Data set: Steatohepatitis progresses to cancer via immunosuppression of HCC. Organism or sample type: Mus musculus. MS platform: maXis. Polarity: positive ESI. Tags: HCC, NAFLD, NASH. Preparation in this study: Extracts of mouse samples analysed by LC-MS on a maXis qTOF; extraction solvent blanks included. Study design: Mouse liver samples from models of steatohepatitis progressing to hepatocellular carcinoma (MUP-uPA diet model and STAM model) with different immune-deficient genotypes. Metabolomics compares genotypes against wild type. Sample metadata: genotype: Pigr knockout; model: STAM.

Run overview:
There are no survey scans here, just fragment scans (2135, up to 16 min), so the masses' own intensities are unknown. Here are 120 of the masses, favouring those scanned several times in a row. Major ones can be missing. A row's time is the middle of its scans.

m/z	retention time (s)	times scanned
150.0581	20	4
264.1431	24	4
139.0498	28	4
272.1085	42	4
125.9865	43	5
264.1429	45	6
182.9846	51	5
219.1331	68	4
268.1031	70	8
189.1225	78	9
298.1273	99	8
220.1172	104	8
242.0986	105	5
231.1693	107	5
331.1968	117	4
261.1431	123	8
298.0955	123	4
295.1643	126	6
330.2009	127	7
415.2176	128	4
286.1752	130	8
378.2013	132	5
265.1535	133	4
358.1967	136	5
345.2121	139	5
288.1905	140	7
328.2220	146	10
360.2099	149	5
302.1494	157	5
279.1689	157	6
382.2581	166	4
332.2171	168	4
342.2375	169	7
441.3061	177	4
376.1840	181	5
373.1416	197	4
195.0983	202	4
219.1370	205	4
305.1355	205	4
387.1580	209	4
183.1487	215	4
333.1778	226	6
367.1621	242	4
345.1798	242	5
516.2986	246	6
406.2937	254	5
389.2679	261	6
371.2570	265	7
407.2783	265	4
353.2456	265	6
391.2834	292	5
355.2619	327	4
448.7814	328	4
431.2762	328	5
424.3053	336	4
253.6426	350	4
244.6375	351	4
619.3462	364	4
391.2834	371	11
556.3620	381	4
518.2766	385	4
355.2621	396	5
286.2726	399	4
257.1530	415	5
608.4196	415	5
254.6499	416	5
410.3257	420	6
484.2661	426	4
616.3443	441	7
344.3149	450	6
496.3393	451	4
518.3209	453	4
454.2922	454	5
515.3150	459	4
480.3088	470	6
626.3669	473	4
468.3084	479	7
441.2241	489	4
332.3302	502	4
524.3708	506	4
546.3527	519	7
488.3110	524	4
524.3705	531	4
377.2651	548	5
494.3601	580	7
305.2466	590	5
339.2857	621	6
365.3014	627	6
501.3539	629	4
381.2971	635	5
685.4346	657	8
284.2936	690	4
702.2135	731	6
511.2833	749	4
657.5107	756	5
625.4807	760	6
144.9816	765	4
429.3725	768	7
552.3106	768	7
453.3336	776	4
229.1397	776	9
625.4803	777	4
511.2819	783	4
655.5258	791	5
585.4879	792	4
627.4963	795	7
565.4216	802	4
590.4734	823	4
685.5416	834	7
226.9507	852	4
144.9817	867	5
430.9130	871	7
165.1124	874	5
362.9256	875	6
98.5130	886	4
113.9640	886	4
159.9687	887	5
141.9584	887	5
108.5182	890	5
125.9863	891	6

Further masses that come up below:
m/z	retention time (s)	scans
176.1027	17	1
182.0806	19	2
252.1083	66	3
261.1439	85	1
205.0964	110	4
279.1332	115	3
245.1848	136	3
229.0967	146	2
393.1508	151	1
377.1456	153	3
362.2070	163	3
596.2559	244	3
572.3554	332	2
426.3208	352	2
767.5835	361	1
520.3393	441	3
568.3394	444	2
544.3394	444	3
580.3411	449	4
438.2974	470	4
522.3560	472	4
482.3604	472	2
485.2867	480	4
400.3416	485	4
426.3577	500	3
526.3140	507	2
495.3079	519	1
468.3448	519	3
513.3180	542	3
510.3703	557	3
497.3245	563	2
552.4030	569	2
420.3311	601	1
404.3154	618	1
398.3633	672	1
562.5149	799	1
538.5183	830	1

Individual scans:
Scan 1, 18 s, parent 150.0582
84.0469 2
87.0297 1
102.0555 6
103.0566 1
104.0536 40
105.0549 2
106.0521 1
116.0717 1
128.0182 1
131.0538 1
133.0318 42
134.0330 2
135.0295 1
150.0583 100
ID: C5H11NO2S, seen as [M+H]+; assigned to Methionine, CSCCC(N)C(=O)O. Class: Carboxylic acids and derivatives.
Peaks: 102.0555 = C4H8NO2+ (loss of CH4S); 104.0536 = C4H10NS+ (loss of CH2O2); 133.0318 = C5H9O2S+ (loss of NH3); 150.0583 = precursor
Structure candidates for C5H11NO2S [M+H]+, most likely first: 91% Methionine, CSCCC(N)C(=O)O; 9% none of these

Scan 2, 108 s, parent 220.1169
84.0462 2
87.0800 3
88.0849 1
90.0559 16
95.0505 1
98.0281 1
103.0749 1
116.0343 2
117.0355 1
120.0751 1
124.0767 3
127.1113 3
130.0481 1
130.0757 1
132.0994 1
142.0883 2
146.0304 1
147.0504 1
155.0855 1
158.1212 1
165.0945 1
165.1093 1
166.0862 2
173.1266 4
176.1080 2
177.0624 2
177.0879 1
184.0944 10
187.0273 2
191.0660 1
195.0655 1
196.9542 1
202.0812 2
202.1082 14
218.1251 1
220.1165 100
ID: Likely pantothenic acid, CC(C)(CO)C(O)C(=O)NCCC(=O)O (C9H17NO5, [M+H]+). Class: Organooxygen compounds.
Peaks: 87.0800 = C5H11O+ (loss of C4H7NO4); 90.0559 = C3H8NO2+ (loss of C6H10O3); 103.0749 = C5H11O2+ (loss of C4H7NO3); 116.0343 = C4H6NO3+ (loss of C5H12O2); 124.0767 = C7H10NO+; 127.1113 = C8H15O+ (loss of CH3NO4); 166.0862 = C9H12NO2+ (loss of 3 H2O); 202.1082 = C9H16NO4+ (loss of H2O); 220.1165 = precursor
Structure candidates for C9H17NO5 [M+H]+, most likely first: 86% pantothenic acid, CC(C)(CO)C(O)C(=O)NCCC(=O)O; 14% none of these

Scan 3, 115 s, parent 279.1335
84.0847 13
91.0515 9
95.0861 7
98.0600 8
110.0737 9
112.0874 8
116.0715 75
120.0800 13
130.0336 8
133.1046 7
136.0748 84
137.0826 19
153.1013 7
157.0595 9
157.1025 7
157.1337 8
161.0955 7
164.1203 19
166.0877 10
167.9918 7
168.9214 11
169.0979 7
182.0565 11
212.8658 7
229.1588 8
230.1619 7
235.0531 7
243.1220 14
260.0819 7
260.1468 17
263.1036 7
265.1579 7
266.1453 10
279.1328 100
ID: [M+H]+ of C14H18N2O4; a weak lead is tyrosyl-proline, NC(Cc1ccc(O)cc1)C(=O)N1CCCC1C(=O)O or something close to it. Class: Carboxylic acids and derivatives.
Peaks: 95.0861 = C7H11+ (loss of C7H8N2O4); 98.0600 = C5H8NO+ (loss of C9H11NO3); 116.0715 = C5H10NO2+ (loss of C9H9NO2); 120.0800 = C8H10N+ (loss of C6H9NO4); 136.0748 = C8H10NO+ (loss of C6H9NO3); 137.0826 = C8H11NO+•; 161.0955 = C11H13O+ (loss of C3H6N2O3); 164.1203 = C11H16O+•; 169.0979 = C8H13N2O2+ (loss of C6H6O2); 182.0565 = C9H10O4+•; 263.1036 = C13H15N2O4+ (loss of CH4); 279.1328 = precursor
Structure candidates for C14H18N2O4 [M+H]+, most likely first: 32% tyrosyl-proline, NC(Cc1ccc(O)cc1)C(=O)N1CCCC1C(=O)O; 68% none of these

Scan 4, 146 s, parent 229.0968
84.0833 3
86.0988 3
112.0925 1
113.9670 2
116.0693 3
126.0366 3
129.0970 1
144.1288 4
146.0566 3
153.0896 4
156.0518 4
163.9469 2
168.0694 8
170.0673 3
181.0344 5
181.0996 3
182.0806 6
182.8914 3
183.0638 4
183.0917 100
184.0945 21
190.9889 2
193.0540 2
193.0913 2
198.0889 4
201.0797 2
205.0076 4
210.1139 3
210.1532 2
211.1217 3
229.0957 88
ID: Tentatively CC1=NC(C(=O)O)Cc2c1[nH]c1ccccc21 (C13H12N2O2, [M+H]+). This scan alone may not settle the call.
Peaks: 183.0917 = C12H11N2+ (loss of CH2O2); 229.0957 = precursor
Structure candidates for C13H12N2O2 [M+H]+, most likely first: 52% CC1=NC(C(=O)O)Cc2c1[nH]c1ccccc21; 48% none of these

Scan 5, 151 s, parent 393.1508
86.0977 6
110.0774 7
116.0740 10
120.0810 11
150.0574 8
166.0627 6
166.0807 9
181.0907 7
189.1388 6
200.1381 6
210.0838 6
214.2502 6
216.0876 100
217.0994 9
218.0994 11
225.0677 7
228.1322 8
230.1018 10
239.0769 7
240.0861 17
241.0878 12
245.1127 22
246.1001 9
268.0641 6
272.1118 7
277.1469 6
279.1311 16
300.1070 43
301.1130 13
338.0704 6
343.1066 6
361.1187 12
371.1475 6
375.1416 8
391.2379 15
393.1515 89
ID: Tentatively COC(=O)NC(C(=O)OC)C(O)Cc1c(C)nc2n(C)c3nc[nH]c3c(=O)n12 (C16H20N6O6, [M+H]+). This scan alone may not settle the call.
Peaks: 120.0810 = C8H10N+; 189.1388 = C12H17N2+; 230.1018 = C10H16NO5+ (loss of C6H5N5O); 239.0769 = C9H11N4O4+ (loss of C7H10N2O2); 240.0861 = C11H14NO5+ (loss of C5H7N5O); 245.1127 = C10H17N2O5+ (loss of C6H4N4O); 300.1070 = C11H16N4O6+•; 375.1416 = C16H19N6O5+ (loss of H2O); 393.1515 = precursor
Structure candidates for C16H20N6O6 [M+H]+, most likely first: 60% COC(=O)NC(C(=O)OC)C(O)Cc1c(C)nc2n(C)c3nc[nH]c3c(=O)n12; 40% none of these

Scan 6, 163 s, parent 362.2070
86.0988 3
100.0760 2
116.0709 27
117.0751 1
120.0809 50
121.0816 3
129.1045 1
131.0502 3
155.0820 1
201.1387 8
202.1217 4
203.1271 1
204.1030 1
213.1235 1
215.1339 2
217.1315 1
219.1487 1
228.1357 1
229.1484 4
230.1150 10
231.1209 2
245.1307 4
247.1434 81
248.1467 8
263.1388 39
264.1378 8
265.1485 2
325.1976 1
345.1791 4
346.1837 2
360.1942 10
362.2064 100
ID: [M+H]+ of C19H27N3O4; a weak lead is Val-Phe-Pro, CC(C)C(N)C(=O)NC(Cc1ccccc1)C(=O)N1CCCC1C(=O)O or something close to it. Class: Carboxylic acids and derivatives.
Peaks: 116.0709 = C5H10NO2+; 120.0809 = C8H10N+; 201.1387 = C13H17N2+ (loss of C6H11NO4); 202.1217 = C13H16NO+ (loss of C6H12N2O3); 230.1150 = C9H16N3O4+ (loss of C10H12); 247.1434 = C14H19N2O2+ (loss of C5H9NO2); 263.1388 = C14H19N2O3+ (loss of C5H9NO); 264.1378 = C18H18NO+; 345.1791 = C19H25N2O4+ (loss of NH3); 362.2064 = precursor

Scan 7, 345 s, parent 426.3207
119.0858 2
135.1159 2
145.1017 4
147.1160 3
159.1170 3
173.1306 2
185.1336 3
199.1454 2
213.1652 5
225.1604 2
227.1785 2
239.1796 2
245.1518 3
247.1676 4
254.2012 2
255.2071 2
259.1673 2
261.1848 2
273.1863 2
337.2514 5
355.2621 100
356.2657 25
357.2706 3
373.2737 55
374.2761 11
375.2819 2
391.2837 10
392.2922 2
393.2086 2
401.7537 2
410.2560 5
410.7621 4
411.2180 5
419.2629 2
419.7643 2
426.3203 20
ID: Neutral formula C24H40O5 ([M+NH4]+); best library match cholic acid, SMILES C1C(O)C2C(CC(O)C3(C)C(C(C)CCC(=O)O)CCC23)C2(C)CCC(O)CC12.
Peaks: 119.0858 = C9H11+; 135.1159 = C10H15+; 145.1017 = C11H13+; 147.1160 = C11H15+; 159.1170 = C12H15+; 185.1336 = C14H17+; 213.1652 = C16H21+; 227.1785 = C17H23+; 337.2514 = C24H33O+; 355.2621 = C24H35O2+; 373.2737 = C24H37O3+ (loss of 2 H2O + NH3); 391.2837 = C24H39O4+ (loss of H2O + NH3); 426.3203 = precursor

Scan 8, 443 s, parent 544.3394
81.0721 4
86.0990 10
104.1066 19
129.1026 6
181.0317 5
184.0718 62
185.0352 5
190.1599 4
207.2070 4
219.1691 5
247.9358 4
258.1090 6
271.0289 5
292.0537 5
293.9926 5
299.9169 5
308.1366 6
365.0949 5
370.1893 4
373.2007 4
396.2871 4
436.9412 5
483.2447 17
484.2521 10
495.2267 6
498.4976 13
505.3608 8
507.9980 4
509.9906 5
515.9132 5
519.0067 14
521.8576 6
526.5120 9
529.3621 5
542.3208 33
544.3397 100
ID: lysophosphatidylcholine; LPC 20:4; C28H50NO7P; [M+H]+.
Peaks: 104.1066 = C5H14NO+; 185.0352 = C8H10O3P+; 190.1599 = C13H20N+; 258.1090 = C8H21NO6P+; 396.2871 = C19H43NO5P+ (loss of C9H8O2); 544.3397 = precursor

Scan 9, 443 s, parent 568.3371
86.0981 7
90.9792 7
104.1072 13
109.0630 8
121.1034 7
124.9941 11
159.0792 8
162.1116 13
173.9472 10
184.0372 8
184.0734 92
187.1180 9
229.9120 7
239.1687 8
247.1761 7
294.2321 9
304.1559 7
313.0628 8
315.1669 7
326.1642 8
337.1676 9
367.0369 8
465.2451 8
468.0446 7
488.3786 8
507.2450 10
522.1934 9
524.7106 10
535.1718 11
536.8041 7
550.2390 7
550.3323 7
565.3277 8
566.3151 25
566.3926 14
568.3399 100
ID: Level 3: LPC 22:6 | C30H50NO7P | [M+H]+.
Peaks: 104.1072 = C5H14NO+; 162.1116 = C7H16NO3+; 184.0372 = C4H11NO5P+; 184.0734 = C5H15NO4P+; 304.1559 = C17H22NO4+; 550.3323 = C30H49NO6P+ (loss of H2O); 568.3399 = precursor

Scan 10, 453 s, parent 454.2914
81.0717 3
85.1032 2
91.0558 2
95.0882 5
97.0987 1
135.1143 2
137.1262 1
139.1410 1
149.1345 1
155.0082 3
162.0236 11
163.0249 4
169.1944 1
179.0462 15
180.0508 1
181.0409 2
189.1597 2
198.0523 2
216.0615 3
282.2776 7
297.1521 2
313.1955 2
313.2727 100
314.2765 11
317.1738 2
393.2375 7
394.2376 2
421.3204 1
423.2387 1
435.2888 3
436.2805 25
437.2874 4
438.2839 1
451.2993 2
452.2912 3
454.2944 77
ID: Lipid: LPE 16:0 (C21H44NO7P, [M+H]+).
Peaks: 179.0462 = C6H12O4P+; 282.2776 = C18H36NO+ (loss of C3H9O6P); 313.2727 = C19H37O3+ (loss of C2H8NO4P); 436.2805 = C21H43NO6P+ (loss of H2O)

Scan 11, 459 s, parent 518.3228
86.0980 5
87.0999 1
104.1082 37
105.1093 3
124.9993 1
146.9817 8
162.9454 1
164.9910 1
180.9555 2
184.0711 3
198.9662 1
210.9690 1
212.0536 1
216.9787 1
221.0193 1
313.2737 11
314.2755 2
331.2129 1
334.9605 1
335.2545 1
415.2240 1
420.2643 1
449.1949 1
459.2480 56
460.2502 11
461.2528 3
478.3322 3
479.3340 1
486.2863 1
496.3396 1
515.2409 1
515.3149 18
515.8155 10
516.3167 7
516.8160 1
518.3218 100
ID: Tentatively the lipid LPC 16:0 (C24H50NO7P, [M+Na]+).

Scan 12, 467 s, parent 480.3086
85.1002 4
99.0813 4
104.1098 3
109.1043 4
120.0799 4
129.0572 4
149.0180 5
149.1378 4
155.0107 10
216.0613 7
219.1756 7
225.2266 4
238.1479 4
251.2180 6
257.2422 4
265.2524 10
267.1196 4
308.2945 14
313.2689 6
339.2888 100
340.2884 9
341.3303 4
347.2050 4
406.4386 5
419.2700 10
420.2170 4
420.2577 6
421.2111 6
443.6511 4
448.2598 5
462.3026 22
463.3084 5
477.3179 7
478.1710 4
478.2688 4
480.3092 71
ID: LPE 18:1, C23H46NO7P, [M+H]+; lysophosphatidylethanolamine by its class-specific fragments.
Peaks: 99.0813 = C6H11O+; 155.0107 = C3H8O5P+; 219.1756 = C15H23O+; 265.2524 = C18H33O+; 308.2945 = C20H38NO+ (loss of C3H9O6P); 339.2888 = C21H39O3+ (loss of C2H8NO4P); 480.3092 = precursor

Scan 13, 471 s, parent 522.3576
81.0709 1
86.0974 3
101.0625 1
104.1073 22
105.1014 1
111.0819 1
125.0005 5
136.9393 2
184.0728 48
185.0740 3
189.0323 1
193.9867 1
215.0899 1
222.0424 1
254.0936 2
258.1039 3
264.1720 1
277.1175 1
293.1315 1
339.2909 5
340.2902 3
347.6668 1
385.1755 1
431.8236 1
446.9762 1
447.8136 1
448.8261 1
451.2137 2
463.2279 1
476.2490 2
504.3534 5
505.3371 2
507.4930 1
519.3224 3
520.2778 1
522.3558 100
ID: [M+H]+ of C26H52NO7P. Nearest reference: LPC 18:1; the fit is partial. Compound class: lysophosphatidylcholine.
Peaks: 86.0974 = C5H12N+; 104.1073 = C5H14NO+; 125.0005 = C2H6O4P+; 184.0728 = C5H15NO4P+; 339.2909 = C21H39O3+ (loss of C5H14NO4P); 522.3558 = precursor

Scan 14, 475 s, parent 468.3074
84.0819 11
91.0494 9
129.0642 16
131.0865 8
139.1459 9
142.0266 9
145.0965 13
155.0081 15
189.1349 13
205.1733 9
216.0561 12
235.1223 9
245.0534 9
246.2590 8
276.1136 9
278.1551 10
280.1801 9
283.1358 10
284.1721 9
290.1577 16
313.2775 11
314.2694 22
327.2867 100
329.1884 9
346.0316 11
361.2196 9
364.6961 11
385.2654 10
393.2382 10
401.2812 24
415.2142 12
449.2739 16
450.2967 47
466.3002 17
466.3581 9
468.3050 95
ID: Level 3: LPE 17:0 | C22H46NO7P | [M+H]+.
Peaks: 84.0819 = C5H10N+; 131.0865 = C10H11+; 142.0266 = C2H9NO4P+; 314.2694 = C18H36NO3+ (loss of C4H11O4P); 393.2382 = C19H38O6P+ (loss of C3H9NO); 450.2967 = C22H45NO6P+ (loss of H2O)

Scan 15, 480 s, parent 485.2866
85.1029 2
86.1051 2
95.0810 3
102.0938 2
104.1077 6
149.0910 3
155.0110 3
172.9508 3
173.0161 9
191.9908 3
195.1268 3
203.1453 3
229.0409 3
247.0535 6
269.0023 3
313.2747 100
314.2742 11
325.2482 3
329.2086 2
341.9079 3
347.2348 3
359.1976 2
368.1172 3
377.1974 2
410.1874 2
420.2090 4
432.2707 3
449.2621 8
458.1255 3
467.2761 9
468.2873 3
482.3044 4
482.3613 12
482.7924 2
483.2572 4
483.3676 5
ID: Probably LPG 16:0, C22H45O9P, as [M+H]+.
Peaks: 313.2747 = C19H37O3+ (loss of C3H9O6P); 467.2761 = C22H44O8P+ (loss of H2O)

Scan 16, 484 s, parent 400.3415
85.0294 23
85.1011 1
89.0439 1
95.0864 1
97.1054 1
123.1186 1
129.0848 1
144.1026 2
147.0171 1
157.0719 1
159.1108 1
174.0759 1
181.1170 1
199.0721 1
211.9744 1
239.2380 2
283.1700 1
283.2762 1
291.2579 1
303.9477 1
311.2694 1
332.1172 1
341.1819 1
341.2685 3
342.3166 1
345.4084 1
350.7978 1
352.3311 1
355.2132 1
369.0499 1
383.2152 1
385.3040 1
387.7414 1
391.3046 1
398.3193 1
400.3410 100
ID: [M+H]+ of CAR 16:0, C23H45NO4 (rule-based lipid annotation).
Peaks: 85.0294 = C4H5O2+; 144.1026 = C7H14NO2+; 239.2380 = C16H31O+ (loss of C7H15NO3); 341.2685 = C20H37O4+ (loss of C3H9N); 400.3410 = precursor

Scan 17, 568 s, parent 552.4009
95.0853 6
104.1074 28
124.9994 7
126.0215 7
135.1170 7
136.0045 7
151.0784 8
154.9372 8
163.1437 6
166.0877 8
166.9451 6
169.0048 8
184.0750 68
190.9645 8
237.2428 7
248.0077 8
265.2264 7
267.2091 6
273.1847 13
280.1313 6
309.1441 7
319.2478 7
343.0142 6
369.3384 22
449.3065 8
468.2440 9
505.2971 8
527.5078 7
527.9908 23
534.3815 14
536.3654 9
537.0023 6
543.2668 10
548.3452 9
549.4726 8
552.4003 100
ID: Lipid: LPC 20:0 (C28H58NO7P, [M+H]+).
Peaks: 95.0853 = C7H11+; 104.1074 = C5H14NO+; 124.9994 = C2H6O4P+; 135.1170 = C10H15+; 154.9372 = CO7P+; 169.0048 = C7H6O3P+; 184.0750 = C12H10NO+; 267.2091 = C13H32O3P+; 273.1847 = C18H25O2+; 280.1313 = C11H23NO5P+; 369.3384 = C23H45O3+ (loss of C5H14NO4P); 552.4003 = precursor

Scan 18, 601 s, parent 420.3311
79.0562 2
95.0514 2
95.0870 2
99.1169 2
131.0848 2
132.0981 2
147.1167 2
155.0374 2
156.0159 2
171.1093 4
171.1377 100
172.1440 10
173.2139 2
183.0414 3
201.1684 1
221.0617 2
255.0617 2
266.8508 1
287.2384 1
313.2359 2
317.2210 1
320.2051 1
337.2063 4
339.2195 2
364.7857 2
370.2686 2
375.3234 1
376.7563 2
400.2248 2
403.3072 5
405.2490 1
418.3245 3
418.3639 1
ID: [M+NH4]+ of C22H42O6; a weak lead is Triethylene glycol bis(2-ethylhexanoate), CCCCC(CC)C(=O)OCCOCCOCCOC(=O)C(CC)CCCC or something close to it. This scan alone may not settle the call.
Peaks: 171.1377 = C10H19O2+; 403.3072 = C22H43O6+ (loss of NH3)
Structure candidates for C22H42O6 [M+NH4]+, most likely first: 27% Triethylene glycol bis(2-ethylhexanoate), CCCCC(CC)C(=O)OCCOCCOCCOC(=O)C(CC)CCCC; 73% none of these

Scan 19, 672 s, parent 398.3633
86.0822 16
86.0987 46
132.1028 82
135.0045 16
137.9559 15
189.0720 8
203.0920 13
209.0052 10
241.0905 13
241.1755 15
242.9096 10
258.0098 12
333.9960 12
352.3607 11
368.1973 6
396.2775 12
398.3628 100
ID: [M+H]+ of C24H47NO3; a weak lead is 4-methyl-2-(octadecanoylamino)pentanoic acid, CCCCCCCCCCCCCCCCCC(=O)NC(CC(C)C)C(=O)O or something close to it.

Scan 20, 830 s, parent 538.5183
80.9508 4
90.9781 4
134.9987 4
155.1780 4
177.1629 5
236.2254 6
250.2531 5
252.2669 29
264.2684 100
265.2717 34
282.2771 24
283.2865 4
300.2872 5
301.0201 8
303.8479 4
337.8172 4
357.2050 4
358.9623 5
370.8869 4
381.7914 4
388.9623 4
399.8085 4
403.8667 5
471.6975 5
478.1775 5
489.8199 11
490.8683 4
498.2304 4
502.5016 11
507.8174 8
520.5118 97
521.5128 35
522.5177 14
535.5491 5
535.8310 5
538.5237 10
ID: Cer 18:1;O2/16:0, C34H67NO3, [M+H]+; ceramide by its class-specific fragments.
Peaks: 177.1629 = C13H21+; 250.2531 = C17H32N+; 264.2684 = C18H34N+; 502.5016 = C34H64NO+ (loss of 2 H2O); 520.5118 = C34H66NO2+ (loss of H2O); 538.5237 = precursor

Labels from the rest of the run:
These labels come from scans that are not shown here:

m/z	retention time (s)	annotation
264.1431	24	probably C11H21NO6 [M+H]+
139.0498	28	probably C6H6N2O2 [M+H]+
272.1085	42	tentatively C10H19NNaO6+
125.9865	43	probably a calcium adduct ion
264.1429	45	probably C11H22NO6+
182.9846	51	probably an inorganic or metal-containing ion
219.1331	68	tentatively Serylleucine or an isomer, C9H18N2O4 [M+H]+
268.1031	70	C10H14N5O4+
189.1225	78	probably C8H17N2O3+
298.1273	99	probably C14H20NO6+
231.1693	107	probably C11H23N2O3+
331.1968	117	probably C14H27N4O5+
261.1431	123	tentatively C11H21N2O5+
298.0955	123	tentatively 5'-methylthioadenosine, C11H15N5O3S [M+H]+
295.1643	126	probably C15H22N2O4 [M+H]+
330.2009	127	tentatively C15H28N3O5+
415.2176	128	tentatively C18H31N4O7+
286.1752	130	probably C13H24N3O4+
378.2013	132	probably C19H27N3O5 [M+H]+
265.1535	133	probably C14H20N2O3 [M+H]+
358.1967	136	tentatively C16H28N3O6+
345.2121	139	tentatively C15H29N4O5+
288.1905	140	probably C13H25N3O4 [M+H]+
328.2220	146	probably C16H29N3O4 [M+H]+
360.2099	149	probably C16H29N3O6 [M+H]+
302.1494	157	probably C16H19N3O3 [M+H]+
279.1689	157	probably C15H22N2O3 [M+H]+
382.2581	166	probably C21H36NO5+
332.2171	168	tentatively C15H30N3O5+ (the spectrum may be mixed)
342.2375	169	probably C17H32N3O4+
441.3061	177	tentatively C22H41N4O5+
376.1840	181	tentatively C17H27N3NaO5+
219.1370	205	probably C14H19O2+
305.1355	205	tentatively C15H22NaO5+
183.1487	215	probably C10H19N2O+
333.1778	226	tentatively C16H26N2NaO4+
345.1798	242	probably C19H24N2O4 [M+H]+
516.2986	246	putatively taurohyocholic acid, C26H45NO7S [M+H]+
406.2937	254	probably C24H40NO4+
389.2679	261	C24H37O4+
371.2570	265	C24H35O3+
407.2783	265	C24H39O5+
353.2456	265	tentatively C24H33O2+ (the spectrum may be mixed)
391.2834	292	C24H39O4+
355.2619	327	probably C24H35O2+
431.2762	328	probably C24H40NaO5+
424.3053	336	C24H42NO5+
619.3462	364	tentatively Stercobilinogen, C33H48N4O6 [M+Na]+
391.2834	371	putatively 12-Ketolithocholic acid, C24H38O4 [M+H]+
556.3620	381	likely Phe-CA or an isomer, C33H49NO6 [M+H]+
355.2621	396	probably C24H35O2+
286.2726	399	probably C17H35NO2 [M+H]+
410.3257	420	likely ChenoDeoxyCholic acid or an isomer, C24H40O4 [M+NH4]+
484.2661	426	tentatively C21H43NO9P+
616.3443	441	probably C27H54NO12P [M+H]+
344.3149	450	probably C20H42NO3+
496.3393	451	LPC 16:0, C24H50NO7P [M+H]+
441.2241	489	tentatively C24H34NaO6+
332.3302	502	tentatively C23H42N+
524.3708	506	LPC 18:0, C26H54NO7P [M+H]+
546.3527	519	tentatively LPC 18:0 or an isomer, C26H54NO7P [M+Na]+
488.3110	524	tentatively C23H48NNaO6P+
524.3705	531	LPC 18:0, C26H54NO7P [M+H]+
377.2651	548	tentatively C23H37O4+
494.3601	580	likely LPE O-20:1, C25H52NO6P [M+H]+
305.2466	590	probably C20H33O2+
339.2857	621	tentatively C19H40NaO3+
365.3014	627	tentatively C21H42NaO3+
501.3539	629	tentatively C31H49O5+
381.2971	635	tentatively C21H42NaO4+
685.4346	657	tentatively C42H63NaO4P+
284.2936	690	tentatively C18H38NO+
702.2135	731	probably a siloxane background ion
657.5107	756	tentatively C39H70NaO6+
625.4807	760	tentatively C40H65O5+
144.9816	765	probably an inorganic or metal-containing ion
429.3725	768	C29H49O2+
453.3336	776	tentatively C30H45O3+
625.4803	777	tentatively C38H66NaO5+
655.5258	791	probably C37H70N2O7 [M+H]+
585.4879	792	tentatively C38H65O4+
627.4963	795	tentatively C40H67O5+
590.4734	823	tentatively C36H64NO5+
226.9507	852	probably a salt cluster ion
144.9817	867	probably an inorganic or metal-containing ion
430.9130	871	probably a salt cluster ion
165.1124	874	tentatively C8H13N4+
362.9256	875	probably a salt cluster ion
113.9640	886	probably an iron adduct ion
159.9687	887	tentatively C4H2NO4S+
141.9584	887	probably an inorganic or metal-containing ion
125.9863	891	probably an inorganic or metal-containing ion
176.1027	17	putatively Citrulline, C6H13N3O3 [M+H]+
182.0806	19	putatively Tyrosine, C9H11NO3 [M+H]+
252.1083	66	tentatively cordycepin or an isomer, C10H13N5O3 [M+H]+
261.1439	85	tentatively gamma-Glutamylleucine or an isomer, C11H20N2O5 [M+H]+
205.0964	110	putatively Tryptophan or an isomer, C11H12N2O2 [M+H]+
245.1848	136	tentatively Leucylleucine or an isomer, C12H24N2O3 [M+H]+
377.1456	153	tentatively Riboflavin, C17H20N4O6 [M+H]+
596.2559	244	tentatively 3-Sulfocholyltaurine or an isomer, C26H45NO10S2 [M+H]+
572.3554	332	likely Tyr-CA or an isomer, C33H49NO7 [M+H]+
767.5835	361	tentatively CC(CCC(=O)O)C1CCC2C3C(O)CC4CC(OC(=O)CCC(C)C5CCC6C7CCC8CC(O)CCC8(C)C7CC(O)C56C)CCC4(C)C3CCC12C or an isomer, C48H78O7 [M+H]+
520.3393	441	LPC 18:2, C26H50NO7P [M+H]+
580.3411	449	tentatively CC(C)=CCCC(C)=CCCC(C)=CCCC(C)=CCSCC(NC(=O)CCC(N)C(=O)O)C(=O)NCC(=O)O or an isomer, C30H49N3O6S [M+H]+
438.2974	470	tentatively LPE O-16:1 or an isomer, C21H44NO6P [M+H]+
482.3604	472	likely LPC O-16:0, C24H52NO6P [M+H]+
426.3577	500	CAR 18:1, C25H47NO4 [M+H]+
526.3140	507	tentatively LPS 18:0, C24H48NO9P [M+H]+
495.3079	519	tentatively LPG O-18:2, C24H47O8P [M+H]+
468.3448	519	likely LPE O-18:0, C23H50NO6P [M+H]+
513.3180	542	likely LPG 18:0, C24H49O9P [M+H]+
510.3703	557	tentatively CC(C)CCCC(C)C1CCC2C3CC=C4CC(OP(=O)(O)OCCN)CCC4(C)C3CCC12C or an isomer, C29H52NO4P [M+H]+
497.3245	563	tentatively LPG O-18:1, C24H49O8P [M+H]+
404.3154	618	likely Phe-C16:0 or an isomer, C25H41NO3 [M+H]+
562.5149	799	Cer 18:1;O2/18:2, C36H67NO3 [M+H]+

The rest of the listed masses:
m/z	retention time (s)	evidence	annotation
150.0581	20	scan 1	Methionine, C5H11NO2S [M+H]+
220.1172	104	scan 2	likely pantothenic acid, C9H17NO5 [M+H]+
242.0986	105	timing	probably [M+Na]+ of the molecule that gives 220.1172 (likely pantothenic acid)
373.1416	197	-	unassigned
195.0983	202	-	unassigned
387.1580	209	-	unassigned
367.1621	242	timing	probably [M+Na]+ of the molecule that gives 345.1798 (C19H24N2O4)
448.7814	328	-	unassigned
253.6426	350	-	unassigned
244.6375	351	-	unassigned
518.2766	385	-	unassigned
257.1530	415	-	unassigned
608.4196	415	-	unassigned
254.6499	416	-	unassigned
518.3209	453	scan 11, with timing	probably [M+Na]+ of the molecule that gives 496.3393 (LPC 16:0)
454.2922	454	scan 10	LPE 16:0, C21H44NO7P [M+H]+
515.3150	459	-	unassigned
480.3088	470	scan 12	LPE 18:1, C23H46NO7P [M+H]+
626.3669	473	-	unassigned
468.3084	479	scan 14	LPE 17:0, C22H46NO7P [M+H]+
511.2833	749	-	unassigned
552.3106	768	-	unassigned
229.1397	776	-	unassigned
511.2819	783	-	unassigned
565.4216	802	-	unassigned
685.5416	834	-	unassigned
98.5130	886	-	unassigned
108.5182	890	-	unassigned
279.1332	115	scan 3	tentatively tyrosyl-proline or an isomer, C14H18N2O4 [M+H]+
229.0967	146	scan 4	tentatively CC1=NC(C(=O)O)Cc2c1[nH]c1ccccc21, C13H12N2O2 [M+H]+
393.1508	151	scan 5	tentatively COC(=O)NC(C(=O)OC)C(O)Cc1c(C)nc2n(C)c3nc[nH]c3c(=O)n12, C16H20N6O6 [M+H]+
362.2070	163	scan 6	tentatively Val-Phe-Pro or an isomer, C19H27N3O4 [M+H]+
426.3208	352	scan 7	putatively cholic acid, C24H40O5 [M+NH4]+
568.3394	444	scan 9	LPC 22:6, C30H50NO7P [M+H]+
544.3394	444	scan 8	LPC 20:4, C28H50NO7P [M+H]+
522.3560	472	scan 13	tentatively LPC 18:1 or an isomer, C26H52NO7P [M+H]+
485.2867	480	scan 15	likely LPG 16:0, C22H45O9P [M+H]+
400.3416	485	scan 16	CAR 16:0, C23H45NO4 [M+H]+
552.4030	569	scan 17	LPC 20:0, C28H58NO7P [M+H]+
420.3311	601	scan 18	tentatively Triethylene glycol bis(2-ethylhexanoate) or an isomer, C22H42O6 [M+NH4]+, usually a lab contaminant
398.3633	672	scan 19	tentatively 4-methyl-2-(octadecanoylamino)pentanoic acid or an isomer, C24H47NO3 [M+H]+
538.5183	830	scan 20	Cer 18:1;O2/16:0, C34H67NO3 [M+H]+

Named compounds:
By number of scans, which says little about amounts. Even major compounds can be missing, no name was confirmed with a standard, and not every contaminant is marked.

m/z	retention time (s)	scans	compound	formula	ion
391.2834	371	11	putatively 12-Ketolithocholic acid	C24H38O4	[M+H]+
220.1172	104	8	likely pantothenic acid	C9H17NO5	[M+H]+
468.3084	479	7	LPE 17:0	C22H46NO7P	[M+H]+
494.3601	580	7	likely LPE O-20:1	C25H52NO6P	[M+H]+
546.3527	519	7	tentatively LPC 18:0 or an isomer	C26H54NO7P	[M+Na]+
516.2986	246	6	putatively taurohyocholic acid	C26H45NO7S	[M+H]+
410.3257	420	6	likely ChenoDeoxyCholic acid or an isomer	C24H40O4	[M+NH4]+
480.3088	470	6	LPE 18:1	C23H46NO7P	[M+H]+
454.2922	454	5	LPE 16:0	C21H44NO7P	[M+H]+
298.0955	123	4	tentatively 5'-methylthioadenosine	C11H15N5O3S	[M+H]+
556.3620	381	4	likely Phe-CA or an isomer	C33H49NO6	[M+H]+
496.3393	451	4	LPC 16:0	C24H50NO7P	[M+H]+
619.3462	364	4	tentatively Stercobilinogen	C33H48N4O6	[M+Na]+
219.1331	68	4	tentatively Serylleucine or an isomer	C9H18N2O4	[M+H]+
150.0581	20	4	Methionine	C5H11NO2S	[M+H]+
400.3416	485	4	CAR 16:0	C23H45NO4	[M+H]+
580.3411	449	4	tentatively CC(C)=CCCC(C)=CCCC(C)=CCCC(C)=CCSCC(NC(=O)CCC(N)C(=O)O)C(=O)NCC(=O)O or an isomer	C30H49N3O6S	[M+H]+
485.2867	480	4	likely LPG 16:0	C22H45O9P	[M+H]+
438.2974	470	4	tentatively LPE O-16:1 or an isomer	C21H44NO6P	[M+H]+
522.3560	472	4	tentatively LPC 18:1 or an isomer	C26H52NO7P	[M+H]+
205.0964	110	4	putatively Tryptophan or an isomer	C11H12N2O2	[M+H]+
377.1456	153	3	tentatively Riboflavin	C17H20N4O6	[M+H]+
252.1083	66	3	tentatively cordycepin or an isomer	C10H13N5O3	[M+H]+
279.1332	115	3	tentatively tyrosyl-proline or an isomer	C14H18N2O4	[M+H]+
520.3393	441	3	LPC 18:2	C26H50NO7P	[M+H]+
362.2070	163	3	tentatively Val-Phe-Pro or an isomer	C19H27N3O4	[M+H]+
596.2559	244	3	tentatively 3-Sulfocholyltaurine or an isomer	C26H45NO10S2	[M+H]+
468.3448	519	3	likely LPE O-18:0	C23H50NO6P	[M+H]+
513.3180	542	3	likely LPG 18:0	C24H49O9P	[M+H]+
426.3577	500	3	CAR 18:1	C25H47NO4	[M+H]+
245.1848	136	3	tentatively Leucylleucine or an isomer	C12H24N2O3	[M+H]+
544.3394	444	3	LPC 20:4	C28H50NO7P	[M+H]+
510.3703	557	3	tentatively CC(C)CCCC(C)C1CCC2C3CC=C4CC(OP(=O)(O)OCCN)CCC4(C)C3CCC12C or an isomer	C29H52NO4P	[M+H]+
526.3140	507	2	tentatively LPS 18:0	C24H48NO9P	[M+H]+
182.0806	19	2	putatively Tyrosine	C9H11NO3	[M+H]+
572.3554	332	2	likely Tyr-CA or an isomer	C33H49NO7	[M+H]+
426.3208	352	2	putatively cholic acid	C24H40O5	[M+NH4]+
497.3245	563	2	tentatively LPG O-18:1	C24H49O8P	[M+H]+
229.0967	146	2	tentatively CC1=NC(C(=O)O)Cc2c1[nH]c1ccccc21	C13H12N2O2	[M+H]+
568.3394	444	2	LPC 22:6	C30H50NO7P	[M+H]+
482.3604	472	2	likely LPC O-16:0	C24H52NO6P	[M+H]+
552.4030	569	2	LPC 20:0	C28H58NO7P	[M+H]+
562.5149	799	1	Cer 18:1;O2/18:2	C36H67NO3	[M+H]+
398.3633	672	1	tentatively 4-methyl-2-(octadecanoylamino)pentanoic acid or an isomer	C24H47NO3	[M+H]+
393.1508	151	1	tentatively COC(=O)NC(C(=O)OC)C(O)Cc1c(C)nc2n(C)c3nc[nH]c3c(=O)n12	C16H20N6O6	[M+H]+
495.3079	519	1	tentatively LPG O-18:2	C24H47O8P	[M+H]+
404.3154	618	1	likely Phe-C16:0 or an isomer	C25H41NO3	[M+H]+
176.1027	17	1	putatively Citrulline	C6H13N3O3	[M+H]+
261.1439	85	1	tentatively gamma-Glutamylleucine or an isomer	C11H20N2O5	[M+H]+
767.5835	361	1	tentatively CC(CCC(=O)O)C1CCC2C3C(O)CC4CC(OC(=O)CCC(C)C5CCC6C7CCC8CC(O)CCC8(C)C7CC(O)C56C)CCC4(C)C3CCC12C or an isomer	C48H78O7	[M+H]+
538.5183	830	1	Cer 18:1;O2/16:0	C34H67NO3	[M+H]+
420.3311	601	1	tentatively Triethylene glycol bis(2-ethylhexanoate) or an isomer, usually a lab contaminant	C22H42O6	[M+NH4]+